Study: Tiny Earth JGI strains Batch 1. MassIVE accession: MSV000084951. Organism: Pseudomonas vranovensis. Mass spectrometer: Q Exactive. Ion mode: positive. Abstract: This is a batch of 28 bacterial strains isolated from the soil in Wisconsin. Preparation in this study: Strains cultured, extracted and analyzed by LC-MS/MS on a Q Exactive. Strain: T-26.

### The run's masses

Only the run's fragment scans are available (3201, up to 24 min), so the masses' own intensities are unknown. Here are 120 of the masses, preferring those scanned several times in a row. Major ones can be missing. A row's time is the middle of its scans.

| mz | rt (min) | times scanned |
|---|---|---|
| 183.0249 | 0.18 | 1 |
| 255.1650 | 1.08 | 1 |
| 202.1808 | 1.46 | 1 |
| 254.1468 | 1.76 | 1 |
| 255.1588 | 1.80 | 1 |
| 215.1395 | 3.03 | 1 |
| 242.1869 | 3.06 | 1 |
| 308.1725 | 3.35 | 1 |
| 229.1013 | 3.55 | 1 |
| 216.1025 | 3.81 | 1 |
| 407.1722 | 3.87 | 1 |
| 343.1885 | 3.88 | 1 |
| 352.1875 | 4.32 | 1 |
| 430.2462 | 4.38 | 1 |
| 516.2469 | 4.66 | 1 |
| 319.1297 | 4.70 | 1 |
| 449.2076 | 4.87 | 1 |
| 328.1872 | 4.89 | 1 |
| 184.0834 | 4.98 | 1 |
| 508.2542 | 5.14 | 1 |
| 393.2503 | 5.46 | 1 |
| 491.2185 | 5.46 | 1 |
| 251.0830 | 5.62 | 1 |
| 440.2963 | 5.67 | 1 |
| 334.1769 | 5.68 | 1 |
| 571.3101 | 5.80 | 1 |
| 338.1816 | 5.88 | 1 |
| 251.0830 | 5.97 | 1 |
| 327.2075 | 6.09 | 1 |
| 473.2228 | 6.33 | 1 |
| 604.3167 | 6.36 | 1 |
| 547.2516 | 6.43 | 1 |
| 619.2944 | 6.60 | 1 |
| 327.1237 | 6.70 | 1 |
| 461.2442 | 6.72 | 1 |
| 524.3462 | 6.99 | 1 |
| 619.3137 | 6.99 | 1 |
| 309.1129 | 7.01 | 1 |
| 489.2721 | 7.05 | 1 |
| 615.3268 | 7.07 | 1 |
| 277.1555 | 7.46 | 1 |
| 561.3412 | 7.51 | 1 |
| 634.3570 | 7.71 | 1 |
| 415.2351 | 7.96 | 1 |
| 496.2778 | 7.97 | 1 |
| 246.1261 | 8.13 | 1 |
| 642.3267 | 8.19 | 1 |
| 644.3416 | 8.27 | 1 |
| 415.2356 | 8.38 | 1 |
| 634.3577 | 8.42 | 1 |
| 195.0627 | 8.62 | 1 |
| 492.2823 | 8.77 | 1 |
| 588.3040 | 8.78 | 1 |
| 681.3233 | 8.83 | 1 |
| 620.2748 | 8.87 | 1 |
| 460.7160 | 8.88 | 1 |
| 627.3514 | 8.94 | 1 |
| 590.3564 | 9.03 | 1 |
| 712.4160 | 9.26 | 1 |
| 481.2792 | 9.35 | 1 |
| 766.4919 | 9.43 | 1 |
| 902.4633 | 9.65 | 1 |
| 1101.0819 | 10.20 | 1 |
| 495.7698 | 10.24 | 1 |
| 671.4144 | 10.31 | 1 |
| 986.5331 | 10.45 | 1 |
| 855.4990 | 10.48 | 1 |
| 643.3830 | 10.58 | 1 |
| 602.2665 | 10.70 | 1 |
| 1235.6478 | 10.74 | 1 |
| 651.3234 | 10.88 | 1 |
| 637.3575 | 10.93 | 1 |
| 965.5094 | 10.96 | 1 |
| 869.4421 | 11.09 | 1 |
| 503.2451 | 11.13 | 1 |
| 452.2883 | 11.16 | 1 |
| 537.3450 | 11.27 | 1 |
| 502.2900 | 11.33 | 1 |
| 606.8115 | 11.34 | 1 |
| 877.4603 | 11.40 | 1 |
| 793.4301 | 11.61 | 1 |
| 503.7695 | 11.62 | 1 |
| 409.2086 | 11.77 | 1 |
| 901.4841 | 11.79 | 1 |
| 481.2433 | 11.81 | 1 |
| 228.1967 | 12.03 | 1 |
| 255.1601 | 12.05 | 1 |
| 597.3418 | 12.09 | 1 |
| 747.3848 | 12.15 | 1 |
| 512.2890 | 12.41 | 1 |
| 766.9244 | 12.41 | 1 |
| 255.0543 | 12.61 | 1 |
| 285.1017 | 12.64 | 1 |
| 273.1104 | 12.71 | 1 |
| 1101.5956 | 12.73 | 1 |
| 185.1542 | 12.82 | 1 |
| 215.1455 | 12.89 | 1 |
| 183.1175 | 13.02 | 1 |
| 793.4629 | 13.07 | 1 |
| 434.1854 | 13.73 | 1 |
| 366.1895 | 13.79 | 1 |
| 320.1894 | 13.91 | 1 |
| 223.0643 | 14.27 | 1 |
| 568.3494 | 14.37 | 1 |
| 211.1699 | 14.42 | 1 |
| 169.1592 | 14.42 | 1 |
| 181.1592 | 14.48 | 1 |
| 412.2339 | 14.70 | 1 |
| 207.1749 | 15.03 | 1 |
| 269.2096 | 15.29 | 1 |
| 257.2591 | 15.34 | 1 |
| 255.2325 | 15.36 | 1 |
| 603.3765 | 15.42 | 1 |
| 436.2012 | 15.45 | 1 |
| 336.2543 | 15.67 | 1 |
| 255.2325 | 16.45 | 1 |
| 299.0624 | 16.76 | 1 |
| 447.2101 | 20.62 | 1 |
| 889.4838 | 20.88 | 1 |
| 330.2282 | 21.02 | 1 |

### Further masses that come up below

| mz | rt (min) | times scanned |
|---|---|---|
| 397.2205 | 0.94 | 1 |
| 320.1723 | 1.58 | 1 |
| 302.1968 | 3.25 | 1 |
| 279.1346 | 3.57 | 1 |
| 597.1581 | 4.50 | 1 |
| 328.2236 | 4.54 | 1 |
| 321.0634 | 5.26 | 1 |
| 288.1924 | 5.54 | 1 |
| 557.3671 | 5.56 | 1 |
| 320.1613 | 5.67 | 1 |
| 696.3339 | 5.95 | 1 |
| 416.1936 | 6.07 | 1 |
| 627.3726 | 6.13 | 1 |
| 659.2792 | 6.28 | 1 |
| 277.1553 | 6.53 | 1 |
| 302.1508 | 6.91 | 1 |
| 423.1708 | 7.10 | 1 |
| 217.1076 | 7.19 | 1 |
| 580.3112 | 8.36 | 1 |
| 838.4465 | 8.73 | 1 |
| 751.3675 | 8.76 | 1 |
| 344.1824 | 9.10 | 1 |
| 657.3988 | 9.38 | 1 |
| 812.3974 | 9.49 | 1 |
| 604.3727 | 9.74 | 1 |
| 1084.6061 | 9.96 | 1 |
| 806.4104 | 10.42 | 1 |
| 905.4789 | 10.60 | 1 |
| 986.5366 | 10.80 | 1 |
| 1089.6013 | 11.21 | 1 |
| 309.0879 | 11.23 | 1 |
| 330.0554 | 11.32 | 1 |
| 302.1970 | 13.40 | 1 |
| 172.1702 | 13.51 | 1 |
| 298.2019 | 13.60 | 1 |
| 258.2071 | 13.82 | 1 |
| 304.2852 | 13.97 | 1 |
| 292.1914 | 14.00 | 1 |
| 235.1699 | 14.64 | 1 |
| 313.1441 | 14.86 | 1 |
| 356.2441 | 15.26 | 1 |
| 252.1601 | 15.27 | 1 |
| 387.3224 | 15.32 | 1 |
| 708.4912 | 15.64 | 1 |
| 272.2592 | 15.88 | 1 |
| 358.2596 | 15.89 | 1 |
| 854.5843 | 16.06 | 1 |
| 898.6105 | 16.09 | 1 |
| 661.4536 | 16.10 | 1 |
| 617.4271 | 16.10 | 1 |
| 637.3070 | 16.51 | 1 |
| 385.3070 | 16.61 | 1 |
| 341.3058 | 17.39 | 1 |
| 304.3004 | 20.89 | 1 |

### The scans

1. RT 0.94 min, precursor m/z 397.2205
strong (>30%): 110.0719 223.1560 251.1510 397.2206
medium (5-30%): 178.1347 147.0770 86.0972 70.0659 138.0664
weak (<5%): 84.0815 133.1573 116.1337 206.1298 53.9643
[M+H]+ of C17H28N6O5; a weak lead is CC(C)CC(NC(=O)C(N)Cc1cnc[nH]1)C(=O)NC(CCC(N)=O)C(=O)O or something close to it.
Fragment ions:
70.0659 = C4H8N+
84.0815 = C5H10N+
86.0972 = C5H12N+
110.0719 = C5H8N3+
138.0664 = C6H8N3O+
147.0770 = C5H11N2O3+
178.1347 = C10H16N3+
223.1560 = C11H19N4O+
251.1510 = C12H19N4O2+
397.2206 = C17H29N6O5+ precursor
Candidates for C17H28N6O5 [M+H]+, with the chance of each:
CC(C)CC(NC(=O)C(N)Cc1cnc[nH]1)C(=O)NC(CCC(N)=O)C(=O)O: 10%
CCC(C)C(NC(=O)C(N)Cc1cnc[nH]1)C(=O)NC(CCC(N)=O)C(=O)O: 4%
not listed: 86%

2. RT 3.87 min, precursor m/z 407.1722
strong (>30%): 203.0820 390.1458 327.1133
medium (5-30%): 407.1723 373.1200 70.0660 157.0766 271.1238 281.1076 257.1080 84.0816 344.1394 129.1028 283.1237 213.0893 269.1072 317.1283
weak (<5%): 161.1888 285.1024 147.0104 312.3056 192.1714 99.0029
Tentatively NC(Cc1c(-c2[nH]c3ccccc3c2CC(N)C(=O)O)[nH]c2ccccc12)C(=O)O (C22H22N4O4, [M+H]+).
Fragment ions:
70.0660 = C4H8N+
84.0816 = C5H10N+
129.1028 = C6H13N2O+
157.0766 = C10H9N2+
203.0820 = C11H11N2O2+
257.1080 = C18H13N2+
271.1238 = C19H15N2+
281.1076 = C20H13N2+
283.1237 = C20H15N2+
285.1024 = C19H13N2O+
327.1133 = C21H15N2O2+
390.1458 = C22H20N3O4+ (NH3 lost)
407.1723 = C22H23N4O4+ precursor
Candidates for C22H22N4O4 [M+H]+, with the chance of each:
NC(Cc1c(-c2[nH]c3ccccc3c2CC(N)C(=O)O)[nH]c2ccccc12)C(=O)O: 53%
NC(Cc1cn(C2(CC(N)C(=O)O)C=Nc3ccccc32)c2ccccc12)C(=O)O: 4%
not listed: 43%

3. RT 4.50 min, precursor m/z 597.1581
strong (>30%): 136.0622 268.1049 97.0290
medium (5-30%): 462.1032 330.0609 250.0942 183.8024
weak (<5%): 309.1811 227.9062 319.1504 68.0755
[M+H]+ of C20H25N10O10P; a weak lead is Nc1ncnc2c1ncn2C1OC(COP(=O)(O)OC2C(CO)OC(n3cnc4c(N)ncnc43)C2O)C(O)C1O or something close to it. Likely class: Purine nucleotides.
Fragment ions:
97.0290 = C5H5O2+
136.0622 = C5H6N5+
330.0609 = C10H13N5O6P+
Candidates for C20H25N10O10P [M+H]+, with the chance of each:
Nc1ncnc2c1ncn2C1OC(COP(=O)(O)OC2C(CO)OC(n3cnc4c(N)ncnc43)C2O)C(O)C1O: 32%
Nc1ncnc2c1ncn2C1OC(COP(=O)(O)OC2C(O)C(CO)OC2n2cnc3c(N)ncnc32)C(O)C1O: 10%
Nc1ncnc2c1ncn2C1OC(COP(=O)(O)OCC2OC(n3cnc4c(N)ncnc43)C(O)C2O)C(O)C1O: 4%
COC1OC(n2cnc3c(N)ncnc32)C(O)C1OP(=O)(O)OCC1OC(n2cnc3c(N)ncnc32)C(O)C1O: 4%
not listed: 50%

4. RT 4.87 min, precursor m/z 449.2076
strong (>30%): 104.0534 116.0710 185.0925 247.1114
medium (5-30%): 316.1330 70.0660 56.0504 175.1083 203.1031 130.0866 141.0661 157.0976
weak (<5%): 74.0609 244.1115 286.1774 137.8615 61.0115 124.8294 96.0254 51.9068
[M+H]+ of C18H32N4O7S; a weak lead is CSCCC(NC(=O)C(NC(=O)C(N)C(C)O)C(C)O)C(=O)N1CCCC1C(=O)O or something close to it. Likely class: Carboxylic acids and derivatives.
Fragment ions:
56.0504 = C3H6N+
70.0660 = C4H8N+
74.0609 = C3H8NO+
104.0534 = C4H10NS+
116.0710 = C5H10NO2+
130.0866 = C6H12NO2+
141.0661 = C6H9N2O2+
157.0976 = C7H13N2O2+
175.1083 = C7H15N2O3+
185.0925 = C8H13N2O3+
203.1031 = C8H15N2O4+
247.1114 = C10H19N2O3S+
316.1330 = C13H22N3O4S+

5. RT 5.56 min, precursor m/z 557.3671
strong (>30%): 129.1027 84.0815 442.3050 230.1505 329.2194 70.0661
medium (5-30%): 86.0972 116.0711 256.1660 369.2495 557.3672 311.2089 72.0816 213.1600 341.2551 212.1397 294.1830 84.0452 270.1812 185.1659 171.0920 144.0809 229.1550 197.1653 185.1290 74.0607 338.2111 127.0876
[M+H]+ of C26H48N6O7; a weak lead is CCC(C)C(NC(=O)C(NC(=O)C(CCCCN)NC(=O)C(N)C(C)O)C(C)C)C(=O)N1CCCC1C(=O)O or something close to it.
Fragment ions:
70.0661 = C4H8N+
72.0816 = C4H10N+
74.0607 = C3H8NO+
84.0452 = C4H6NO+
84.0815 = C5H10N+
86.0972 = C5H12N+
116.0711 = C5H10NO2+
127.0876 = C6H11N2O+
129.1027 = C6H13N2O+
144.0809 = C10H10N+
171.0920 = C11H11N2+
185.1290 = C9H17N2O2+
185.1659 = C10H21N2O+
197.1653 = C11H21N2O+
212.1397 = C10H18N3O2+
213.1600 = C11H21N2O2+
229.1550 = C11H21N2O3+
230.1505 = C10H20N3O3+
256.1660 = C12H22N3O3+
294.1830 = C15H24N3O3+
311.2089 = C15H27N4O3+
329.2194 = C15H29N4O4+
341.2551 = C17H33N4O3+
442.3050 = C21H40N5O5+
557.3672 = C26H49N6O7+ precursor
Candidates for C26H48N6O7 [M+H]+, with the chance of each:
CCC(C)C(NC(=O)C(NC(=O)C(CCCCN)NC(=O)C(N)C(C)O)C(C)C)C(=O)N1CCCC1C(=O)O: 14%
not listed: 86%

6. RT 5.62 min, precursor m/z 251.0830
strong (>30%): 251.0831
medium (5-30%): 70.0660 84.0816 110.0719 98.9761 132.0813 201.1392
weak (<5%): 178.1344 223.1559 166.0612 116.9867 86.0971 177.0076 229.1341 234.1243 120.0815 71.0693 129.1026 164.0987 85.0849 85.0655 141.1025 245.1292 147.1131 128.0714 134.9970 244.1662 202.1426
[M+Na]+ of C10H16N2O2S; a weak lead is cyclo(methionylpropyl), CSCCC1NC(=O)C2CCCN2C1=O or something close to it. Another ion of the same compound would help confirm this.
Fragment ions:
70.0660 = C4H8N+
84.0816 = C5H10N+
86.0971 = C5H12N+
120.0815 = C8H10N+
129.1026 = C6H13N2O+
132.0813 = C9H10N+
251.0831 = C10H16N2NaO2S+ precursor

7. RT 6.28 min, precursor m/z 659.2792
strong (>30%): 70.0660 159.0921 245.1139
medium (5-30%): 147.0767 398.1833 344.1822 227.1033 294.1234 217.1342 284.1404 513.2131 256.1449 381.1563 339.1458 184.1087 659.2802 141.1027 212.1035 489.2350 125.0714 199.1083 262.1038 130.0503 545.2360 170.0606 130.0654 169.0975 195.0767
Likely NC(=O)CCC(NC(=O)C(CC(=O)O)NC(=O)C(Cc1c[nH]c2ccccc12)NC(=O)C1CCCN1C(=O)C(N)CC(N)=O)C(=O)O or a close isomer (C29H38N8O10, [M+H]+).
Fragment ions:
70.0660 = C4H8N+
125.0714 = C6H9N2O+
130.0503 = C5H8NO3+
130.0654 = C9H8N+
141.1027 = C7H13N2O+
147.0767 = C5H11N2O3+
159.0921 = C10H11N2+
169.0975 = C8H13N2O2+
170.0606 = C11H8NO+
184.1087 = C8H14N3O2+
195.0767 = C9H11N2O3+
199.1083 = C9H15N2O3+
212.1035 = C9H14N3O3+
217.1342 = C13H17N2O+
227.1033 = C10H15N2O4+
245.1139 = C10H17N2O5+
256.1449 = C15H18N3O+
262.1038 = C9H16N3O6+
284.1404 = C16H18N3O2+
294.1234 = C15H14N6O+•
344.1822 = C15H26N3O6+
545.2360 = C25H33N6O8+
659.2802 = C29H39N8O10+ precursor

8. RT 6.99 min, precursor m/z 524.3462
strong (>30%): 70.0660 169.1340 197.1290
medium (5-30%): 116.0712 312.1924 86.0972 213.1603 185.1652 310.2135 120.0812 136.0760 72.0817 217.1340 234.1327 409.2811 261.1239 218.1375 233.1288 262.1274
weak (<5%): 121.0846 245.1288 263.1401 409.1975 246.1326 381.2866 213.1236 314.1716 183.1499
[M+H]+ of C26H45N5O6; a weak lead is CC(C)CC(NC(=O)C(N)C(C)C)C(=O)N1CCCC1C(=O)NC(C(=O)N1CCCC1C(=O)O)C(C)C or something close to it. Likely class: Polypeptides.
Fragment ions:
70.0660 = C4H8N+
72.0817 = C4H10N+
86.0972 = C5H12N+
116.0712 = C5H10NO2+
120.0812 = C8H10N+
136.0760 = C8H10NO+
169.1340 = C9H17N2O+
185.1652 = C10H21N2O+
197.1290 = C10H17N2O2+
213.1603 = C11H21N2O2+
217.1340 = C13H17N2O+
233.1288 = C13H17N2O2+
261.1239 = C14H17N2O3+
310.2135 = C16H28N3O3+
312.1924 = C15H26N3O4+
Candidates for C26H45N5O6 [M+H]+, with the chance of each:
CC(C)CC(NC(=O)C(N)C(C)C)C(=O)N1CCCC1C(=O)NC(C(=O)N1CCCC1C(=O)O)C(C)C: 16%
not listed: 84%

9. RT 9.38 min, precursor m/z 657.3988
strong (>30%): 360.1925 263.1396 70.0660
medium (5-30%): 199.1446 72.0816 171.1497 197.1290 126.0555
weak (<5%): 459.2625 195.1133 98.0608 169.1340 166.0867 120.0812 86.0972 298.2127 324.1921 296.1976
[M+H]+ of C34H52N6O7; a weak lead is CC(C)C(N)C(=O)NC(C(=O)NC(C(=O)N1CCCC1C(=O)N1CCCC1C(=O)NC(Cc1ccccc1)C(=O)O)C(C)C)C(C)C or something close to it. Likely class: Polypeptides.
Fragment ions:
70.0660 = C4H8N+
72.0816 = C4H10N+
126.0555 = C6H8NO2+
171.1497 = C9H19N2O+
197.1290 = C10H17N2O2+
199.1446 = C10H19N2O2+
263.1396 = C14H19N2O3+
360.1925 = C19H26N3O4+
459.2625 = C24H35N4O5+

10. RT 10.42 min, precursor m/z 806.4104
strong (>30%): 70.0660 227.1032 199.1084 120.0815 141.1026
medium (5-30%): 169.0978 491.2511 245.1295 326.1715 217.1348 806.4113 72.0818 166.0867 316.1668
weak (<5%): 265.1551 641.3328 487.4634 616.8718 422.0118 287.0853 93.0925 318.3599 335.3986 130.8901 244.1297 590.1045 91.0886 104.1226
[M+H]+ of C41H55N7O10; a weak lead is CC(N)C(=O)N1CCCC1C(=O)NC(Cc1ccccc1)C(=O)N1CCCC1C(=O)NC(CCC(=O)O)C(=O)NC(C(=O)NC(Cc1ccccc1)C(=O)O)C(C)C or something close to it. Likely class: Carboxylic acids and derivatives.
Fragment ions:
70.0660 = C4H8N+
72.0818 = C4H10N+
120.0815 = C8H10N+
141.1026 = C7H13N2O+
166.0867 = C9H12NO2+
169.0978 = C8H13N2O2+
199.1084 = C9H15N2O3+
217.1348 = C13H17N2O+
227.1032 = C10H15N2O4+
245.1295 = C14H17N2O2+
265.1551 = C14H21N2O3+
316.1668 = C17H22N3O3+
326.1715 = C15H24N3O5+
491.2511 = C24H35N4O7+
806.4113 = C41H56N7O10+ precursor

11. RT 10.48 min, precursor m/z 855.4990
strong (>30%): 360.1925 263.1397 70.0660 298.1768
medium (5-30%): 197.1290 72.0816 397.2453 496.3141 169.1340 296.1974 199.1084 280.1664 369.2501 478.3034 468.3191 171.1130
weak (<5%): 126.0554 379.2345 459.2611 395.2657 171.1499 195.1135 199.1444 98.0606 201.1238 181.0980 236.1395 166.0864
[M+H]+ of C43H66N8O10; a weak lead is CC(C)C(NC(=O)C(NC(=O)C1CCCN1C(=O)C(N)C(C)O)C(C)C)C(=O)NC(C(=O)N1CCCC1C(=O)N1CCCC1C(=O)NC(Cc1ccccc1)C(=O)O)C(C)C or something close to it.
Fragment ions:
70.0660 = C4H8N+
72.0816 = C4H10N+
126.0554 = C6H8NO2+
169.1340 = C9H17N2O+
171.1130 = C8H15N2O2+
197.1290 = C10H17N2O2+
199.1084 = C9H15N2O3+
263.1397 = C14H19N2O3+
280.1664 = C14H22N3O3+
296.1974 = C15H26N3O3+
298.1768 = C14H24N3O4+
360.1925 = C19H26N3O4+

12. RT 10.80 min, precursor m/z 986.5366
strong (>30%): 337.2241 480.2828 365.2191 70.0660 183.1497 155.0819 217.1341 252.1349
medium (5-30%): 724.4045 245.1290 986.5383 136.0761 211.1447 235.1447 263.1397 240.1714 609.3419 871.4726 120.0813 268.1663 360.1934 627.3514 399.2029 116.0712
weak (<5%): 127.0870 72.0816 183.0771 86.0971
[M+H]+ of C51H71N9O11; a weak lead is CCC(C)C(NC(=O)C1CCCN1C(=O)CNC(=O)C1CCCN1C(=O)C(Cc1ccccc1)NC(=O)C1CCCN1C(=O)C(Cc1ccc(O)cc1)NC(=O)C(N)C(C)C)C(=O)N1CCCC1C(=O)O or something close to it. Likely class: Carboxylic acids and derivatives.
Fragment ions:
70.0660 = C4H8N+
72.0816 = C4H10N+
116.0712 = C5H10NO2+
120.0813 = C8H10N+
127.0870 = C6H11N2O+
136.0761 = C8H10NO+
155.0819 = C7H11N2O2+
183.1497 = C10H19N2O+
211.1447 = C11H19N2O2+
217.1341 = C13H17N2O+
235.1447 = C13H19N2O2+
240.1714 = C12H22N3O2+
245.1290 = C14H17N2O2+
252.1349 = C12H18N3O3+
263.1397 = C14H19N2O3+
268.1663 = C13H22N3O3+
399.2029 = C20H31O8+
724.4045 = C37H54N7O8+
871.4726 = C46H63N8O9+
986.5383 = C51H72N9O11+ precursor

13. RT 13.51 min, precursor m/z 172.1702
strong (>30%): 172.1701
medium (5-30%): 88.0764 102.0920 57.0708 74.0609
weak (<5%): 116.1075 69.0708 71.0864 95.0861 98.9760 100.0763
Likely Decanamide, CCCCCCCCCC(N)=O (C10H21NO, [M+H]+). Likely class: Fatty Acyls.
Fragment ions:
57.0708 = C4H9+
69.0708 = C5H9+
71.0864 = C5H11+
74.0609 = C3H8NO+ (C7H14 lost)
88.0764 = C4H10NO+ (C6H12 lost)
102.0920 = C5H12NO+ (C5H10 lost)
116.1075 = C6H14NO+ (C4H8 lost)
172.1701 = C10H22NO+ precursor
Candidates for C10H21NO [M+H]+, with the chance of each:
Decanamide, CCCCCCCCCC(N)=O: 74%
not listed: 26%

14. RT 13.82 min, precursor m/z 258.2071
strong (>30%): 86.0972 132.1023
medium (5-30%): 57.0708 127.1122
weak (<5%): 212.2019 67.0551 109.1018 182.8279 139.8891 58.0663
C14H27NO3, seen as [M+H]+. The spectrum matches Leu-C8:0, CCCCCCCC(=O)NC(CC(C)C)C(=O)O (MSI level 2). A positional isomer or stereoisomer could give the same spectrum.
Fragment ions:
57.0708 = C4H9+
67.0551 = C5H7+
86.0972 = C5H12N+
109.1018 = C8H13+
127.1122 = C8H15O+
132.1023 = C6H14NO2+
212.2019 = C13H26NO+ (CH2O2 lost)

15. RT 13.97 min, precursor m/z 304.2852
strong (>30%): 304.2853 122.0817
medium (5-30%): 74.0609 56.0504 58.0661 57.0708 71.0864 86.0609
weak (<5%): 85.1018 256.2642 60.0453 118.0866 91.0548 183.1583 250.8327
[M+H]+ of C17H37NO3; a weak lead is N,N-bis(2-hydroxyethyl)tridecan-1-amine oxide, CCCCCCCCCCCCC[N+]([O-])(CCO)CCO or something close to it.
Fragment ions:
56.0504 = C3H6N+
57.0708 = C4H9+
58.0661 = C3H8N+
60.0453 = C2H6NO+
71.0864 = C5H11+
74.0609 = C3H8NO+
85.1018 = C6H13+
86.0609 = C4H8NO+
118.0866 = C5H12NO2+
122.0817 = C4H12NO3+
256.2642 = C16H34NO+ (CH4O2 lost)
304.2853 = C17H38NO3+ precursor

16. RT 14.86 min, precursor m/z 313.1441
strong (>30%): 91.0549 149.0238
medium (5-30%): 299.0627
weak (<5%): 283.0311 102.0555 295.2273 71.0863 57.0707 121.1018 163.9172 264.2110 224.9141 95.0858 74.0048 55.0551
Likely Benzyl butyl phthalate, CCCCOC(=O)c1ccccc1C(=O)OCc1ccccc1 or a close isomer (C19H20O4, [M+H]+).
Fragment ions:
91.0549 = C7H7+
149.0238 = C8H5O3+

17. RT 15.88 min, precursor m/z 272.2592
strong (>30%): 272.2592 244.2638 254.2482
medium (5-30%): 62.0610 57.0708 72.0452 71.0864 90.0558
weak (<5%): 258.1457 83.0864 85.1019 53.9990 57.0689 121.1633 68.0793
Lipid: NAE 14:0 (C16H33NO2, [M+H]+). The spectrum gives chain length, not branching or attachment site.
Fragment ions:
57.0708 = C4H9+
62.0610 = C2H8NO+
71.0864 = C5H11+
72.0452 = C3H6NO+
83.0864 = C6H11+
85.1019 = C6H13+
90.0558 = C3H8NO2+
244.2638 = C15H34NO+ (CO lost)
254.2482 = C16H32NO+ (H2O lost)
272.2592 = C16H34NO2+ precursor

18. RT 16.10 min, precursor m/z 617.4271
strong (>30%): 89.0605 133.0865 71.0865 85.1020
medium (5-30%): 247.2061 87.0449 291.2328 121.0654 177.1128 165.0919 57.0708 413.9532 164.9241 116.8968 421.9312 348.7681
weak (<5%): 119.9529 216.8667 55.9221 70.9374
Likely Nonoxynol-9, CCCCCCCCCc1ccc(OCCOCCOCCOCCOCCOCCOCCOCCOCCO)cc1 (C33H60O10, [M+H]+). Likely class: Phenol ethers.
Fragment ions:
57.0708 = C4H9+
71.0865 = C5H11+
85.1020 = C6H13+
87.0449 = C4H7O2+
89.0605 = C4H9O2+
121.0654 = C8H9O+
133.0865 = C6H13O3+
165.0919 = C10H13O2+
177.1128 = C8H17O4+
247.2061 = C17H27O+
291.2328 = C19H31O2+
Candidates for C33H60O10 [M+H]+, with the chance of each:
Nonoxynol-9, CCCCCCCCCc1ccc(OCCOCCOCCOCCOCCOCCOCCOCCOCCO)cc1: 74%
CCC(C)CC(C)(CC)c1ccc(OCCOCCOCCOCCOCCOCCOCCOCCOCCO)cc1: 4%
not listed: 22%

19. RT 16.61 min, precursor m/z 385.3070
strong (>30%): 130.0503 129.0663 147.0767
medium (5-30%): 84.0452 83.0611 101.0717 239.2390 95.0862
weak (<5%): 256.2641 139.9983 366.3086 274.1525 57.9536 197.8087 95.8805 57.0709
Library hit: Gln-C16:0; C21H40N2O4; [M+H]+; CCCCCCCCCCCCCCCC(=O)NC(CCC(N)=O)C(=O)O. The spectrum does not place double bonds or branches.
Fragment ions:
83.0611 = C4H7N2+
84.0452 = C4H6NO+
95.0862 = C7H11+
101.0717 = C4H9N2O+
129.0663 = C5H9N2O2+
130.0503 = C5H8NO3+
147.0767 = C5H11N2O3+
256.2641 = C16H34NO+

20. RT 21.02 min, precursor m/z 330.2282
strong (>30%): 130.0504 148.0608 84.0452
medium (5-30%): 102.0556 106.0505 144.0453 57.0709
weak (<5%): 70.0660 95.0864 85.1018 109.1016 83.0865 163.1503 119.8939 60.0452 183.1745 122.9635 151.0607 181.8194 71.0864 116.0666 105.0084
Neutral formula C17H31NO5 ([M+H]+); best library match glutamate dodecanoic acid, SMILES O=C(O)CCC(NC(=O)CCCCCCCCCCC)C(=O)O. Chain isomers are possible.
Fragment ions:
57.0709 = C4H9+
71.0864 = C5H11+
83.0865 = C6H11+
84.0452 = C4H6NO+
85.1018 = C6H13+
95.0864 = C7H11+
102.0556 = C4H8NO2+
109.1016 = C8H13+
130.0504 = C5H8NO3+
148.0608 = C5H10NO4+
183.1745 = C12H23O+

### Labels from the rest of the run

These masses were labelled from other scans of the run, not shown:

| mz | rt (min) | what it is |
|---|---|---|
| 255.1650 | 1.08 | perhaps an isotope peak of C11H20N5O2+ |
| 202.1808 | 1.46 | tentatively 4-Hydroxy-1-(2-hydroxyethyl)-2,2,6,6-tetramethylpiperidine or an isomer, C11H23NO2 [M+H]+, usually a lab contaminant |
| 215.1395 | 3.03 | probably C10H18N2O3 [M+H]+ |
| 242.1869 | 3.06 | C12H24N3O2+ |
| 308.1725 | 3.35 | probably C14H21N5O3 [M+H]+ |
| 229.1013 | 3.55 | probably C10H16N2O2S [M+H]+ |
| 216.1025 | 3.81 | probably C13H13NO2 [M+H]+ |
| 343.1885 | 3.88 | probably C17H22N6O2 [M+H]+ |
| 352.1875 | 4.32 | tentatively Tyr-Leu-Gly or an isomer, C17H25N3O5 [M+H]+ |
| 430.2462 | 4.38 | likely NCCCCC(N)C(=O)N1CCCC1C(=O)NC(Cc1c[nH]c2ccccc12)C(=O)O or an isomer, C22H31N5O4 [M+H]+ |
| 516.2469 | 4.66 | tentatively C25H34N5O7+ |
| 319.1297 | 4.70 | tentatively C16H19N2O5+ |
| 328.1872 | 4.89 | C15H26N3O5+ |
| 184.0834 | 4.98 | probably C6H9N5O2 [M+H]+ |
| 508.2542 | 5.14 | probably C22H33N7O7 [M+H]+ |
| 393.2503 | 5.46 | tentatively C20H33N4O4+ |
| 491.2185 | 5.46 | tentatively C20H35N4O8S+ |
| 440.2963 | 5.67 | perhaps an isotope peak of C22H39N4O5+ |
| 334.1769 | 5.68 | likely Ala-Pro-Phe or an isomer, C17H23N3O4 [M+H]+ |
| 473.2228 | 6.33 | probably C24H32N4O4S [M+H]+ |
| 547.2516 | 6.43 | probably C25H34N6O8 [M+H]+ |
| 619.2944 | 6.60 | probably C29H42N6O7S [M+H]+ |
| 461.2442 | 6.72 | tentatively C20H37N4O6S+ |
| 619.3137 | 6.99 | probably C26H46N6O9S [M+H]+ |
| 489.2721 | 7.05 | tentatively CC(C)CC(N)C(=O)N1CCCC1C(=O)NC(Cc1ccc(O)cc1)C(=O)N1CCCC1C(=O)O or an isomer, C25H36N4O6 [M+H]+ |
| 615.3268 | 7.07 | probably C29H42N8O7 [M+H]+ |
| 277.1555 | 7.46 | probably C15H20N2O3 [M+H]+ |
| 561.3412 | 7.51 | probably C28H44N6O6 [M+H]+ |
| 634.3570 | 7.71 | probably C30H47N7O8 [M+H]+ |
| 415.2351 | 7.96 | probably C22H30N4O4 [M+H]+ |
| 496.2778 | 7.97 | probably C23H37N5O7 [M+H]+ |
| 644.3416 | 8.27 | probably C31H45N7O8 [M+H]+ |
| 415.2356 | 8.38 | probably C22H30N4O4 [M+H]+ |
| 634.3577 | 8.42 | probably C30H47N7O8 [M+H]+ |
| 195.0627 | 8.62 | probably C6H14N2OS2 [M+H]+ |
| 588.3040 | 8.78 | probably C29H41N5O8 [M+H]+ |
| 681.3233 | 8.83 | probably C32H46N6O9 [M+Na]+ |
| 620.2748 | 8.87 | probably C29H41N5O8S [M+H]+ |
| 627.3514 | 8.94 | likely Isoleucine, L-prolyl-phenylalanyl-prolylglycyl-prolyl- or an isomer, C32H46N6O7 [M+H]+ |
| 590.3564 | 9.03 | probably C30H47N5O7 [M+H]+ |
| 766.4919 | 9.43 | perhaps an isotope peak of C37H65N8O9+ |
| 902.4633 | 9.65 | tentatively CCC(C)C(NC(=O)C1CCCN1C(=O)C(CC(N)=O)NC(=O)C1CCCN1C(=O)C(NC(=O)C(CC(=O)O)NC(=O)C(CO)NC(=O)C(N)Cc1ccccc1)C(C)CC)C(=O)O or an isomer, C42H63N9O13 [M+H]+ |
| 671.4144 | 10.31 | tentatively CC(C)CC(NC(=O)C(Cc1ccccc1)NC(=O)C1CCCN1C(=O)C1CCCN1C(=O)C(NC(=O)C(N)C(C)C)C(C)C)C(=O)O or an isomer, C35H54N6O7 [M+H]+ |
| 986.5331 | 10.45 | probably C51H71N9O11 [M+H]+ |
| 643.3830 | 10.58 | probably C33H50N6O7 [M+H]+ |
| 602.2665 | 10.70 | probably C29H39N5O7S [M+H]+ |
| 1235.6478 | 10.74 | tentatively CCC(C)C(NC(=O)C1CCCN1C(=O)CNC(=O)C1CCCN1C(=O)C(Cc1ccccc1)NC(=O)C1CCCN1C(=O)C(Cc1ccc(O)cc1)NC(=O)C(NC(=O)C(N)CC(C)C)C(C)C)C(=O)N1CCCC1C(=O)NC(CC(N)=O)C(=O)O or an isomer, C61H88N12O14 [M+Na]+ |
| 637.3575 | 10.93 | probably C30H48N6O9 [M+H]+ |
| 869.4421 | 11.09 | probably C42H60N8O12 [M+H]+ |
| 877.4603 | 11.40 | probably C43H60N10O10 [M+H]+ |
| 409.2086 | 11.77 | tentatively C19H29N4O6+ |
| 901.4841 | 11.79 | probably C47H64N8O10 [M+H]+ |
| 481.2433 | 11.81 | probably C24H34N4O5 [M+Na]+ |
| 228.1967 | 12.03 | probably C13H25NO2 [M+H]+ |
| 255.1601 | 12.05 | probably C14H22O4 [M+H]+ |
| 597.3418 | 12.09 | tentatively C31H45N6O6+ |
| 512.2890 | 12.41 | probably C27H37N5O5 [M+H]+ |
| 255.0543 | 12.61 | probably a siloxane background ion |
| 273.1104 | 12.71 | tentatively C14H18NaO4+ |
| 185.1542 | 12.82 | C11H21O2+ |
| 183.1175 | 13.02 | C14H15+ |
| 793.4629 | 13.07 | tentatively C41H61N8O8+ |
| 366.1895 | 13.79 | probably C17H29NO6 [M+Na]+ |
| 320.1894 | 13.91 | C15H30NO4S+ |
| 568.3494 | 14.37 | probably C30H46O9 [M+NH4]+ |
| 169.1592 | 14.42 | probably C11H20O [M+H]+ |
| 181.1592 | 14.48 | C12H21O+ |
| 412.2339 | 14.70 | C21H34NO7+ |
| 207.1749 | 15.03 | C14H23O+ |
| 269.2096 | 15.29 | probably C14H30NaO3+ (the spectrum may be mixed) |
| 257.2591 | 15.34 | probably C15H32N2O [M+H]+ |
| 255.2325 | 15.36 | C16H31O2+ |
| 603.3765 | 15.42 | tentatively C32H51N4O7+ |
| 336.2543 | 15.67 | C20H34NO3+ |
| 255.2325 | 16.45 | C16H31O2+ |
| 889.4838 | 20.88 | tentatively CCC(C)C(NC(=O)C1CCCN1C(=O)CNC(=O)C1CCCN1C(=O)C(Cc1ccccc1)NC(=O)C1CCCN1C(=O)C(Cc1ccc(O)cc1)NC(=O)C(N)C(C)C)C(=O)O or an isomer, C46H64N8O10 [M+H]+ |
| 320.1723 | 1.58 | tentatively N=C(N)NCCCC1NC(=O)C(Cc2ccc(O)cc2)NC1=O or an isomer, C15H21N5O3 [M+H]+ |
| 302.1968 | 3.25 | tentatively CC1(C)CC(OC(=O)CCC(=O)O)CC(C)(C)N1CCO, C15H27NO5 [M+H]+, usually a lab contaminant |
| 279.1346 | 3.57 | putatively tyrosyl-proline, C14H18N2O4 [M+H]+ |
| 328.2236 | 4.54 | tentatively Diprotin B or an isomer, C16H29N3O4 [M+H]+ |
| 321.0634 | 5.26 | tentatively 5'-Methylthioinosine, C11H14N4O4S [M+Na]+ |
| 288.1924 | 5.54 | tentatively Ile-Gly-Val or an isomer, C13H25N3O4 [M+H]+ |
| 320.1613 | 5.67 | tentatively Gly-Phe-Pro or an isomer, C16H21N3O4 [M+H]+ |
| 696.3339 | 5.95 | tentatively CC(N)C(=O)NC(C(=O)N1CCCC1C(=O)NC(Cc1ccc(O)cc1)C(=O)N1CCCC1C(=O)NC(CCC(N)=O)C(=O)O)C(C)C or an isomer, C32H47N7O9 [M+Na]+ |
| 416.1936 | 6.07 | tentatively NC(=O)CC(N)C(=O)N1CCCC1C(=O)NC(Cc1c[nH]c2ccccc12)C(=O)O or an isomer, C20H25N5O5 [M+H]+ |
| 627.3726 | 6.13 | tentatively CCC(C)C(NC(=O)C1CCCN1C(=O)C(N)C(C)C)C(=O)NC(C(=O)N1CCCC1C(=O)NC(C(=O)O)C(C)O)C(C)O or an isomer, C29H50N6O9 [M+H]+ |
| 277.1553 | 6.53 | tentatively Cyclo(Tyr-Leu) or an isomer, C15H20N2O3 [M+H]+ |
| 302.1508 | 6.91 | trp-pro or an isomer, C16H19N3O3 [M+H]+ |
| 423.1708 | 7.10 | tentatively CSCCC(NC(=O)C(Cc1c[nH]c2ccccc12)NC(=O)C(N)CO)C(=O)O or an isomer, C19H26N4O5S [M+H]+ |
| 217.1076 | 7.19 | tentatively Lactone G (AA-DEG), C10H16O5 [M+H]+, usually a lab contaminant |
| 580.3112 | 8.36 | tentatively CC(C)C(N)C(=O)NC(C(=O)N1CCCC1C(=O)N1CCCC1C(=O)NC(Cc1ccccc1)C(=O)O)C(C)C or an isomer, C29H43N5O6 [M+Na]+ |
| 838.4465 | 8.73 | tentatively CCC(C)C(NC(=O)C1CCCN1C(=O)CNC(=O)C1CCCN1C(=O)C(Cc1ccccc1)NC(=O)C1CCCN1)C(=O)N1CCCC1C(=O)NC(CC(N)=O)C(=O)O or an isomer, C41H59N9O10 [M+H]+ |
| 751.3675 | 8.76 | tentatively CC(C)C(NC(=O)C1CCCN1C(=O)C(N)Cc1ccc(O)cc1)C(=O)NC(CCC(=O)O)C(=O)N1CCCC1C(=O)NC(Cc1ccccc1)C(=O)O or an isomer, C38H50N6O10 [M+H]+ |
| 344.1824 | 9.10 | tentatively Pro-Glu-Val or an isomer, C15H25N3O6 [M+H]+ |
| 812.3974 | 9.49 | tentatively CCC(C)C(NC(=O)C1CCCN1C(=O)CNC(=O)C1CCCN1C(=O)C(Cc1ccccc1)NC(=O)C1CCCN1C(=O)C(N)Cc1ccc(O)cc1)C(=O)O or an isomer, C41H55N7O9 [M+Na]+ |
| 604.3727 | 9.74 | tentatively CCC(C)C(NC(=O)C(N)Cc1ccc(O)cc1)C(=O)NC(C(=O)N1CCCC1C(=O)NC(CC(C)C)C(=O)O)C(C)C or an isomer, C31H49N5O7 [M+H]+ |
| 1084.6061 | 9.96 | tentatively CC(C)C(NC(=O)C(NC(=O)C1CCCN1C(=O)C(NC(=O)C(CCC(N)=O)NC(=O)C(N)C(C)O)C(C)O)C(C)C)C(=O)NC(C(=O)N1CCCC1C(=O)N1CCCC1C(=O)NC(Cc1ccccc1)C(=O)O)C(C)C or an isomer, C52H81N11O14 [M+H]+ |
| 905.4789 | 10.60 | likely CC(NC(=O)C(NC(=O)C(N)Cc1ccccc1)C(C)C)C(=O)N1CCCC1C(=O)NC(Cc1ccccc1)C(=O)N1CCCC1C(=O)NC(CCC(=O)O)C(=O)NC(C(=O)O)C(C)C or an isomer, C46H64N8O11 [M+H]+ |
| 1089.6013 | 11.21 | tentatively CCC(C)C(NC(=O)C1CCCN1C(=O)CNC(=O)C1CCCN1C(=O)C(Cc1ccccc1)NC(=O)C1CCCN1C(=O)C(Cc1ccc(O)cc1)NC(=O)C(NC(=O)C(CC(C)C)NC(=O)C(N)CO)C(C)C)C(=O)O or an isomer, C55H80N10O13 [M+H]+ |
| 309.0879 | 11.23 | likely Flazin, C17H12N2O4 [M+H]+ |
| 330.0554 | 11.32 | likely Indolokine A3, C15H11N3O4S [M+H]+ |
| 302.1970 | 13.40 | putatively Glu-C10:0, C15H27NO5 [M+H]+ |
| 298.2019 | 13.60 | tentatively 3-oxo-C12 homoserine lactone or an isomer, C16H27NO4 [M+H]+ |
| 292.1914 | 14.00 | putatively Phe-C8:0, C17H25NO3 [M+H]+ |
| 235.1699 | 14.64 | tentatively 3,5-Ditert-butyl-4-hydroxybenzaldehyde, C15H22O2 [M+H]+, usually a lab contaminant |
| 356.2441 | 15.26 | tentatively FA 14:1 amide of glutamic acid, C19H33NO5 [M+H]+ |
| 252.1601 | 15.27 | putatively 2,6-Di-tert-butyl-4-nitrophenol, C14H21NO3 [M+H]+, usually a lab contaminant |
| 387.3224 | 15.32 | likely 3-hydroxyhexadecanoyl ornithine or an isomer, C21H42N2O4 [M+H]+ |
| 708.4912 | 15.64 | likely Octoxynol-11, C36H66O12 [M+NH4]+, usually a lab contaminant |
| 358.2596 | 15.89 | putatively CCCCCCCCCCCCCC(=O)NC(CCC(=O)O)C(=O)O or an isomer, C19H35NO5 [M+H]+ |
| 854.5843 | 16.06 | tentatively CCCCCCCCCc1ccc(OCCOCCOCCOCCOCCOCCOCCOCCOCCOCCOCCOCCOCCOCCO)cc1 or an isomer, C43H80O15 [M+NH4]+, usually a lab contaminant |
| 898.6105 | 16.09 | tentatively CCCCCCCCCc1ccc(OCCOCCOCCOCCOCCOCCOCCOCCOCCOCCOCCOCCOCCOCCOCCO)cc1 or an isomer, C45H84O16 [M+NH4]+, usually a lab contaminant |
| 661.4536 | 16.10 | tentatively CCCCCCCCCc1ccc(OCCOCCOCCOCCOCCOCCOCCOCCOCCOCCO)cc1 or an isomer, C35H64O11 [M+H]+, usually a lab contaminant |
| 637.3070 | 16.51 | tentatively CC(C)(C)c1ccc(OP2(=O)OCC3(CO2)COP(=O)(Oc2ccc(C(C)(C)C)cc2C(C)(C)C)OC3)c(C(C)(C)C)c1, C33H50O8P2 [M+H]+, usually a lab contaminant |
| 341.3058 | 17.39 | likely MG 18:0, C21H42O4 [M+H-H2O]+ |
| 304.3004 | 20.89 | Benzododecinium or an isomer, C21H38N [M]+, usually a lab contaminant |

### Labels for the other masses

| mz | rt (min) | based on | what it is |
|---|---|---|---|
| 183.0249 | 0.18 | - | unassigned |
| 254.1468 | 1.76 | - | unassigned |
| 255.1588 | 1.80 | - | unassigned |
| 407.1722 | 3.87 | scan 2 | tentatively NC(Cc1c(-c2[nH]c3ccccc3c2CC(N)C(=O)O)[nH]c2ccccc12)C(=O)O, C22H22N4O4 [M+H]+ |
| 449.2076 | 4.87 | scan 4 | tentatively CSCCC(NC(=O)C(NC(=O)C(N)C(C)O)C(C)O)C(=O)N1CCCC1C(=O)O or an isomer, C18H32N4O7S [M+H]+ |
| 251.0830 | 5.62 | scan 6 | tentatively cyclo(methionylpropyl) or an isomer, C10H16N2O2S [M+Na]+ |
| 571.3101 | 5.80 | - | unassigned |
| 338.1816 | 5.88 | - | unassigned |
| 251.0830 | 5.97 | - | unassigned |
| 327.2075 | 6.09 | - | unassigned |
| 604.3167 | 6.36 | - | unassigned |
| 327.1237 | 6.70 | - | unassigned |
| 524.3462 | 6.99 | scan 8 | tentatively CC(C)CC(NC(=O)C(N)C(C)C)C(=O)N1CCCC1C(=O)NC(C(=O)N1CCCC1C(=O)O)C(C)C or an isomer, C26H45N5O6 [M+H]+ |
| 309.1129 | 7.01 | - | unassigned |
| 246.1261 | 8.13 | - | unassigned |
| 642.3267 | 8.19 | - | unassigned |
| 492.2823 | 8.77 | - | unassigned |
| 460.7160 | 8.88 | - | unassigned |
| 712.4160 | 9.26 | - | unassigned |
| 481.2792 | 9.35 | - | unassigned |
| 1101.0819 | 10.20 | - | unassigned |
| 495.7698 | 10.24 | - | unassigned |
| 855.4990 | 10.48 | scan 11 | tentatively CC(C)C(NC(=O)C(NC(=O)C1CCCN1C(=O)C(N)C(C)O)C(C)C)C(=O)NC(C(=O)N1CCCC1C(=O)N1CCCC1C(=O)NC(Cc1ccccc1)C(=O)O)C(C)C or an isomer, C43H66N8O10 [M+H]+ |
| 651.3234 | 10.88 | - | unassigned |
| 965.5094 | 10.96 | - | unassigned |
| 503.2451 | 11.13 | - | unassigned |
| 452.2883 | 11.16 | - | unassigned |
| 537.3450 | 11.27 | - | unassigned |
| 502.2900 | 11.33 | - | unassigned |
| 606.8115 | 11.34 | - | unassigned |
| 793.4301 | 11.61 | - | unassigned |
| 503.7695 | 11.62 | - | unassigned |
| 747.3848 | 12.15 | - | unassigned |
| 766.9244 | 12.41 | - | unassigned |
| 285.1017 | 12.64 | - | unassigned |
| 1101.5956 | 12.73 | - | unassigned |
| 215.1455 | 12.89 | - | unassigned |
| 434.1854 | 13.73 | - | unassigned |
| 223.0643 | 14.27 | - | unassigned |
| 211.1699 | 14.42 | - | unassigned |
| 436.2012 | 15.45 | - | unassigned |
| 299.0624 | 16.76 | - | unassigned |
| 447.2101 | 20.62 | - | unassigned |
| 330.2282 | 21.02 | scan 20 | putatively glutamate dodecanoic acid or an isomer, C17H31NO5 [M+H]+ |
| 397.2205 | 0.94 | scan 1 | tentatively CC(C)CC(NC(=O)C(N)Cc1cnc[nH]1)C(=O)NC(CCC(N)=O)C(=O)O or an isomer, C17H28N6O5 [M+H]+ |
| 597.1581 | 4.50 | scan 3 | tentatively Nc1ncnc2c1ncn2C1OC(COP(=O)(O)OC2C(CO)OC(n3cnc4c(N)ncnc43)C2O)C(O)C1O or an isomer, C20H25N10O10P [M+H]+ |
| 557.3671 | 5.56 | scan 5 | tentatively CCC(C)C(NC(=O)C(NC(=O)C(CCCCN)NC(=O)C(N)C(C)O)C(C)C)C(=O)N1CCCC1C(=O)O or an isomer, C26H48N6O7 [M+H]+ |
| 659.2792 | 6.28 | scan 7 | likely NC(=O)CCC(NC(=O)C(CC(=O)O)NC(=O)C(Cc1c[nH]c2ccccc12)NC(=O)C1CCCN1C(=O)C(N)CC(N)=O)C(=O)O or an isomer, C29H38N8O10 [M+H]+ |
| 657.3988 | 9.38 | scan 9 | tentatively CC(C)C(N)C(=O)NC(C(=O)NC(C(=O)N1CCCC1C(=O)N1CCCC1C(=O)NC(Cc1ccccc1)C(=O)O)C(C)C)C(C)C or an isomer, C34H52N6O7 [M+H]+ |
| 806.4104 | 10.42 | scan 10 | tentatively CC(N)C(=O)N1CCCC1C(=O)NC(Cc1ccccc1)C(=O)N1CCCC1C(=O)NC(CCC(=O)O)C(=O)NC(C(=O)NC(Cc1ccccc1)C(=O)O)C(C)C or an isomer, C41H55N7O10 [M+H]+ |
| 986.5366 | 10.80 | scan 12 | tentatively CCC(C)C(NC(=O)C1CCCN1C(=O)CNC(=O)C1CCCN1C(=O)C(Cc1ccccc1)NC(=O)C1CCCN1C(=O)C(Cc1ccc(O)cc1)NC(=O)C(N)C(C)C)C(=O)N1CCCC1C(=O)O or an isomer, C51H71N9O11 [M+H]+ |
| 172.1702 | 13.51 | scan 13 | likely Decanamide, C10H21NO [M+H]+ |
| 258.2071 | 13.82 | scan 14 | putatively Leu-C8:0 or an isomer, C14H27NO3 [M+H]+ |
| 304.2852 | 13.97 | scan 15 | tentatively N,N-bis(2-hydroxyethyl)tridecan-1-amine oxide or an isomer, C17H37NO3 [M+H]+, usually a lab contaminant |
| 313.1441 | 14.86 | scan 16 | likely Benzyl butyl phthalate or an isomer, C19H20O4 [M+H]+, usually a lab contaminant |
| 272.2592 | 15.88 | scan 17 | NAE 14:0, C16H33NO2 [M+H]+ |
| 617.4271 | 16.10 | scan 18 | likely Nonoxynol-9, C33H60O10 [M+H]+, usually a lab contaminant |
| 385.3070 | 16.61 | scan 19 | putatively Gln-C16:0 or an isomer, C21H40N2O4 [M+H]+ |

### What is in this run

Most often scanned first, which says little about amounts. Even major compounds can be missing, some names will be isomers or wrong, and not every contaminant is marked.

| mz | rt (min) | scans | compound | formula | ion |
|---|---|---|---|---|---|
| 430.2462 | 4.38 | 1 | likely NCCCCC(N)C(=O)N1CCCC1C(=O)NC(Cc1c[nH]c2ccccc12)C(=O)O or an isomer | C22H31N5O4 | [M+H]+ |
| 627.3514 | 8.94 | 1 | likely Isoleucine, L-prolyl-phenylalanyl-prolylglycyl-prolyl- or an isomer | C32H46N6O7 | [M+H]+ |
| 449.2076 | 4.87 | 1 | tentatively CSCCC(NC(=O)C(NC(=O)C(N)C(C)O)C(C)O)C(=O)N1CCCC1C(=O)O or an isomer | C18H32N4O7S | [M+H]+ |
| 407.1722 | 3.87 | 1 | tentatively NC(Cc1c(-c2[nH]c3ccccc3c2CC(N)C(=O)O)[nH]c2ccccc12)C(=O)O | C22H22N4O4 | [M+H]+ |
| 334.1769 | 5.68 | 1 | likely Ala-Pro-Phe or an isomer | C17H23N3O4 | [M+H]+ |
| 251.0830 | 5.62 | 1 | tentatively cyclo(methionylpropyl) or an isomer | C10H16N2O2S | [M+Na]+ |
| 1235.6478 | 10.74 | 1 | tentatively CCC(C)C(NC(=O)C1CCCN1C(=O)CNC(=O)C1CCCN1C(=O)C(Cc1ccccc1)NC(=O)C1CCCN1C(=O)C(Cc1ccc(O)cc1)NC(=O)C(NC(=O)C(N)CC(C)C)C(C)C)C(=O)N1CCCC1C(=O)NC(CC(N)=O)C(=O)O or an isomer | C61H88N12O14 | [M+Na]+ |
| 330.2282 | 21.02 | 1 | putatively glutamate dodecanoic acid or an isomer | C17H31NO5 | [M+H]+ |
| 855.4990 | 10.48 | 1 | tentatively CC(C)C(NC(=O)C(NC(=O)C1CCCN1C(=O)C(N)C(C)O)C(C)C)C(=O)NC(C(=O)N1CCCC1C(=O)N1CCCC1C(=O)NC(Cc1ccccc1)C(=O)O)C(C)C or an isomer | C43H66N8O10 | [M+H]+ |
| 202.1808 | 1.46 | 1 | tentatively 4-Hydroxy-1-(2-hydroxyethyl)-2,2,6,6-tetramethylpiperidine or an isomer, usually a lab contaminant | C11H23NO2 | [M+H]+ |
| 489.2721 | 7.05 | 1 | tentatively CC(C)CC(N)C(=O)N1CCCC1C(=O)NC(Cc1ccc(O)cc1)C(=O)N1CCCC1C(=O)O or an isomer | C25H36N4O6 | [M+H]+ |
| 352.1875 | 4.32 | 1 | tentatively Tyr-Leu-Gly or an isomer | C17H25N3O5 | [M+H]+ |
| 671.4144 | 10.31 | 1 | tentatively CC(C)CC(NC(=O)C(Cc1ccccc1)NC(=O)C1CCCN1C(=O)C1CCCN1C(=O)C(NC(=O)C(N)C(C)C)C(C)C)C(=O)O or an isomer | C35H54N6O7 | [M+H]+ |
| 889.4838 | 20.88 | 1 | tentatively CCC(C)C(NC(=O)C1CCCN1C(=O)CNC(=O)C1CCCN1C(=O)C(Cc1ccccc1)NC(=O)C1CCCN1C(=O)C(Cc1ccc(O)cc1)NC(=O)C(N)C(C)C)C(=O)O or an isomer | C46H64N8O10 | [M+H]+ |
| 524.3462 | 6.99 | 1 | tentatively CC(C)CC(NC(=O)C(N)C(C)C)C(=O)N1CCCC1C(=O)NC(C(=O)N1CCCC1C(=O)O)C(C)C or an isomer | C26H45N5O6 | [M+H]+ |
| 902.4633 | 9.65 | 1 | tentatively CCC(C)C(NC(=O)C1CCCN1C(=O)C(CC(N)=O)NC(=O)C1CCCN1C(=O)C(NC(=O)C(CC(=O)O)NC(=O)C(CO)NC(=O)C(N)Cc1ccccc1)C(C)CC)C(=O)O or an isomer | C42H63N9O13 | [M+H]+ |
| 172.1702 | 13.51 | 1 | likely Decanamide | C10H21NO | [M+H]+ |
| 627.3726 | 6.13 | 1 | tentatively CCC(C)C(NC(=O)C1CCCN1C(=O)C(N)C(C)C)C(=O)NC(C(=O)N1CCCC1C(=O)NC(C(=O)O)C(C)O)C(C)O or an isomer | C29H50N6O9 | [M+H]+ |
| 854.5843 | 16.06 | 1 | tentatively CCCCCCCCCc1ccc(OCCOCCOCCOCCOCCOCCOCCOCCOCCOCCOCCOCCOCCOCCO)cc1 or an isomer, usually a lab contaminant | C43H80O15 | [M+NH4]+ |
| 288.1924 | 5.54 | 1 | tentatively Ile-Gly-Val or an isomer | C13H25N3O4 | [M+H]+ |
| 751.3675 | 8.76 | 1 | tentatively CC(C)C(NC(=O)C1CCCN1C(=O)C(N)Cc1ccc(O)cc1)C(=O)NC(CCC(=O)O)C(=O)N1CCCC1C(=O)NC(Cc1ccccc1)C(=O)O or an isomer | C38H50N6O10 | [M+H]+ |
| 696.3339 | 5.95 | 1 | tentatively CC(N)C(=O)NC(C(=O)N1CCCC1C(=O)NC(Cc1ccc(O)cc1)C(=O)N1CCCC1C(=O)NC(CCC(N)=O)C(=O)O)C(C)C or an isomer | C32H47N7O9 | [M+Na]+ |
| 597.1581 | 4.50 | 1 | tentatively Nc1ncnc2c1ncn2C1OC(COP(=O)(O)OC2C(CO)OC(n3cnc4c(N)ncnc43)C2O)C(O)C1O or an isomer | C20H25N10O10P | [M+H]+ |
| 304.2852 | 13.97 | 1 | tentatively N,N-bis(2-hydroxyethyl)tridecan-1-amine oxide or an isomer, usually a lab contaminant | C17H37NO3 | [M+H]+ |
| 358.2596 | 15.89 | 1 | putatively CCCCCCCCCCCCCC(=O)NC(CCC(=O)O)C(=O)O or an isomer | C19H35NO5 | [M+H]+ |
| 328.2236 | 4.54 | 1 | tentatively Diprotin B or an isomer | C16H29N3O4 | [M+H]+ |
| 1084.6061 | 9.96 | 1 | tentatively CC(C)C(NC(=O)C(NC(=O)C1CCCN1C(=O)C(NC(=O)C(CCC(N)=O)NC(=O)C(N)C(C)O)C(C)O)C(C)C)C(=O)NC(C(=O)N1CCCC1C(=O)N1CCCC1C(=O)NC(Cc1ccccc1)C(=O)O)C(C)C or an isomer | C52H81N11O14 | [M+H]+ |
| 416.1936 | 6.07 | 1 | tentatively NC(=O)CC(N)C(=O)N1CCCC1C(=O)NC(Cc1c[nH]c2ccccc12)C(=O)O or an isomer | C20H25N5O5 | [M+H]+ |
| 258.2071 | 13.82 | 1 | putatively Leu-C8:0 or an isomer | C14H27NO3 | [M+H]+ |
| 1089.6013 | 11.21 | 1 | tentatively CCC(C)C(NC(=O)C1CCCN1C(=O)CNC(=O)C1CCCN1C(=O)C(Cc1ccccc1)NC(=O)C1CCCN1C(=O)C(Cc1ccc(O)cc1)NC(=O)C(NC(=O)C(CC(C)C)NC(=O)C(N)CO)C(C)C)C(=O)O or an isomer | C55H80N10O13 | [M+H]+ |
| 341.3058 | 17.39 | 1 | likely MG 18:0 | C21H42O4 | [M+H-H2O]+ |
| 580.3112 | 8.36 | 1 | tentatively CC(C)C(N)C(=O)NC(C(=O)N1CCCC1C(=O)N1CCCC1C(=O)NC(Cc1ccccc1)C(=O)O)C(C)C or an isomer | C29H43N5O6 | [M+Na]+ |
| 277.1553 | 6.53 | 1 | tentatively Cyclo(Tyr-Leu) or an isomer | C15H20N2O3 | [M+H]+ |
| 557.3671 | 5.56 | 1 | tentatively CCC(C)C(NC(=O)C(NC(=O)C(CCCCN)NC(=O)C(N)C(C)O)C(C)C)C(=O)N1CCCC1C(=O)O or an isomer | C26H48N6O7 | [M+H]+ |
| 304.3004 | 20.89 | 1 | Benzododecinium or an isomer, usually a lab contaminant | C21H38N | [M]+ |
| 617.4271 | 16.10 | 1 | likely Nonoxynol-9, usually a lab contaminant | C33H60O10 | [M+H]+ |
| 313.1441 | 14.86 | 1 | likely Benzyl butyl phthalate or an isomer, usually a lab contaminant | C19H20O4 | [M+H]+ |
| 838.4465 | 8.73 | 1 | tentatively CCC(C)C(NC(=O)C1CCCN1C(=O)CNC(=O)C1CCCN1C(=O)C(Cc1ccccc1)NC(=O)C1CCCN1)C(=O)N1CCCC1C(=O)NC(CC(N)=O)C(=O)O or an isomer | C41H59N9O10 | [M+H]+ |
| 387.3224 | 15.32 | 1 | likely 3-hydroxyhexadecanoyl ornithine or an isomer | C21H42N2O4 | [M+H]+ |
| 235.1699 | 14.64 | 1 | tentatively 3,5-Ditert-butyl-4-hydroxybenzaldehyde, usually a lab contaminant | C15H22O2 | [M+H]+ |
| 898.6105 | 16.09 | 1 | tentatively CCCCCCCCCc1ccc(OCCOCCOCCOCCOCCOCCOCCOCCOCCOCCOCCOCCOCCOCCOCCO)cc1 or an isomer, usually a lab contaminant | C45H84O16 | [M+NH4]+ |
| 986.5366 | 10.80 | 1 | tentatively CCC(C)C(NC(=O)C1CCCN1C(=O)CNC(=O)C1CCCN1C(=O)C(Cc1ccccc1)NC(=O)C1CCCN1C(=O)C(Cc1ccc(O)cc1)NC(=O)C(N)C(C)C)C(=O)N1CCCC1C(=O)O or an isomer | C51H71N9O11 | [M+H]+ |
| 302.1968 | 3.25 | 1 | tentatively CC1(C)CC(OC(=O)CCC(=O)O)CC(C)(C)N1CCO, usually a lab contaminant | C15H27NO5 | [M+H]+ |
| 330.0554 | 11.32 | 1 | likely Indolokine A3 | C15H11N3O4S | [M+H]+ |
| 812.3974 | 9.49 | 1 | tentatively CCC(C)C(NC(=O)C1CCCN1C(=O)CNC(=O)C1CCCN1C(=O)C(Cc1ccccc1)NC(=O)C1CCCN1C(=O)C(N)Cc1ccc(O)cc1)C(=O)O or an isomer | C41H55N7O9 | [M+Na]+ |
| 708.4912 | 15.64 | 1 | likely Octoxynol-11, usually a lab contaminant | C36H66O12 | [M+NH4]+ |
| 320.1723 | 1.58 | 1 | tentatively N=C(N)NCCCC1NC(=O)C(Cc2ccc(O)cc2)NC1=O or an isomer | C15H21N5O3 | [M+H]+ |
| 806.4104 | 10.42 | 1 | tentatively CC(N)C(=O)N1CCCC1C(=O)NC(Cc1ccccc1)C(=O)N1CCCC1C(=O)NC(CCC(=O)O)C(=O)NC(C(=O)NC(Cc1ccccc1)C(=O)O)C(C)C or an isomer | C41H55N7O10 | [M+H]+ |
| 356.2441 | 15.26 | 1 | tentatively FA 14:1 amide of glutamic acid | C19H33NO5 | [M+H]+ |
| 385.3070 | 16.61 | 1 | putatively Gln-C16:0 or an isomer | C21H40N2O4 | [M+H]+ |
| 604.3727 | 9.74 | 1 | tentatively CCC(C)C(NC(=O)C(N)Cc1ccc(O)cc1)C(=O)NC(C(=O)N1CCCC1C(=O)NC(CC(C)C)C(=O)O)C(C)C or an isomer | C31H49N5O7 | [M+H]+ |
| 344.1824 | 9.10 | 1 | tentatively Pro-Glu-Val or an isomer | C15H25N3O6 | [M+H]+ |
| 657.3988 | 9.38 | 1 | tentatively CC(C)C(N)C(=O)NC(C(=O)NC(C(=O)N1CCCC1C(=O)N1CCCC1C(=O)NC(Cc1ccccc1)C(=O)O)C(C)C)C(C)C or an isomer | C34H52N6O7 | [M+H]+ |
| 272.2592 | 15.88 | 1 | NAE 14:0 | C16H33NO2 | [M+H]+ |
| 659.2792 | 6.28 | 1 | likely NC(=O)CCC(NC(=O)C(CC(=O)O)NC(=O)C(Cc1c[nH]c2ccccc12)NC(=O)C1CCCN1C(=O)C(N)CC(N)=O)C(=O)O or an isomer | C29H38N8O10 | [M+H]+ |
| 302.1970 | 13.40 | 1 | putatively Glu-C10:0 | C15H27NO5 | [M+H]+ |
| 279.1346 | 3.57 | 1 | putatively tyrosyl-proline | C14H18N2O4 | [M+H]+ |
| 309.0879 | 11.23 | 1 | likely Flazin | C17H12N2O4 | [M+H]+ |
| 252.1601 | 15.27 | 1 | putatively 2,6-Di-tert-butyl-4-nitrophenol, usually a lab contaminant | C14H21NO3 | [M+H]+ |
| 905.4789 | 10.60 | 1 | likely CC(NC(=O)C(NC(=O)C(N)Cc1ccccc1)C(C)C)C(=O)N1CCCC1C(=O)NC(Cc1ccccc1)C(=O)N1CCCC1C(=O)NC(CCC(=O)O)C(=O)NC(C(=O)O)C(C)C or an isomer | C46H64N8O11 | [M+H]+ |
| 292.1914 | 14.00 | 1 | putatively Phe-C8:0 | C17H25NO3 | [M+H]+ |
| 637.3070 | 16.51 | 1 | tentatively CC(C)(C)c1ccc(OP2(=O)OCC3(CO2)COP(=O)(Oc2ccc(C(C)(C)C)cc2C(C)(C)C)OC3)c(C(C)(C)C)c1, usually a lab contaminant | C33H50O8P2 | [M+H]+ |
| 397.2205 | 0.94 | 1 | tentatively CC(C)CC(NC(=O)C(N)Cc1cnc[nH]1)C(=O)NC(CCC(N)=O)C(=O)O or an isomer | C17H28N6O5 | [M+H]+ |
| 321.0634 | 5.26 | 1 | tentatively 5'-Methylthioinosine | C11H14N4O4S | [M+Na]+ |
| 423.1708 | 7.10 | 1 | tentatively CSCCC(NC(=O)C(Cc1c[nH]c2ccccc12)NC(=O)C(N)CO)C(=O)O or an isomer | C19H26N4O5S | [M+H]+ |
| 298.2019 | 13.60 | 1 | tentatively 3-oxo-C12 homoserine lactone or an isomer | C16H27NO4 | [M+H]+ |
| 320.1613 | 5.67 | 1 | tentatively Gly-Phe-Pro or an isomer | C16H21N3O4 | [M+H]+ |
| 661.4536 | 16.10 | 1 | tentatively CCCCCCCCCc1ccc(OCCOCCOCCOCCOCCOCCOCCOCCOCCOCCO)cc1 or an isomer, usually a lab contaminant | C35H64O11 | [M+H]+ |
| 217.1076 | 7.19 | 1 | tentatively Lactone G (AA-DEG), usually a lab contaminant | C10H16O5 | [M+H]+ |
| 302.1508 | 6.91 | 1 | trp-pro or an isomer | C16H19N3O3 | [M+H]+ |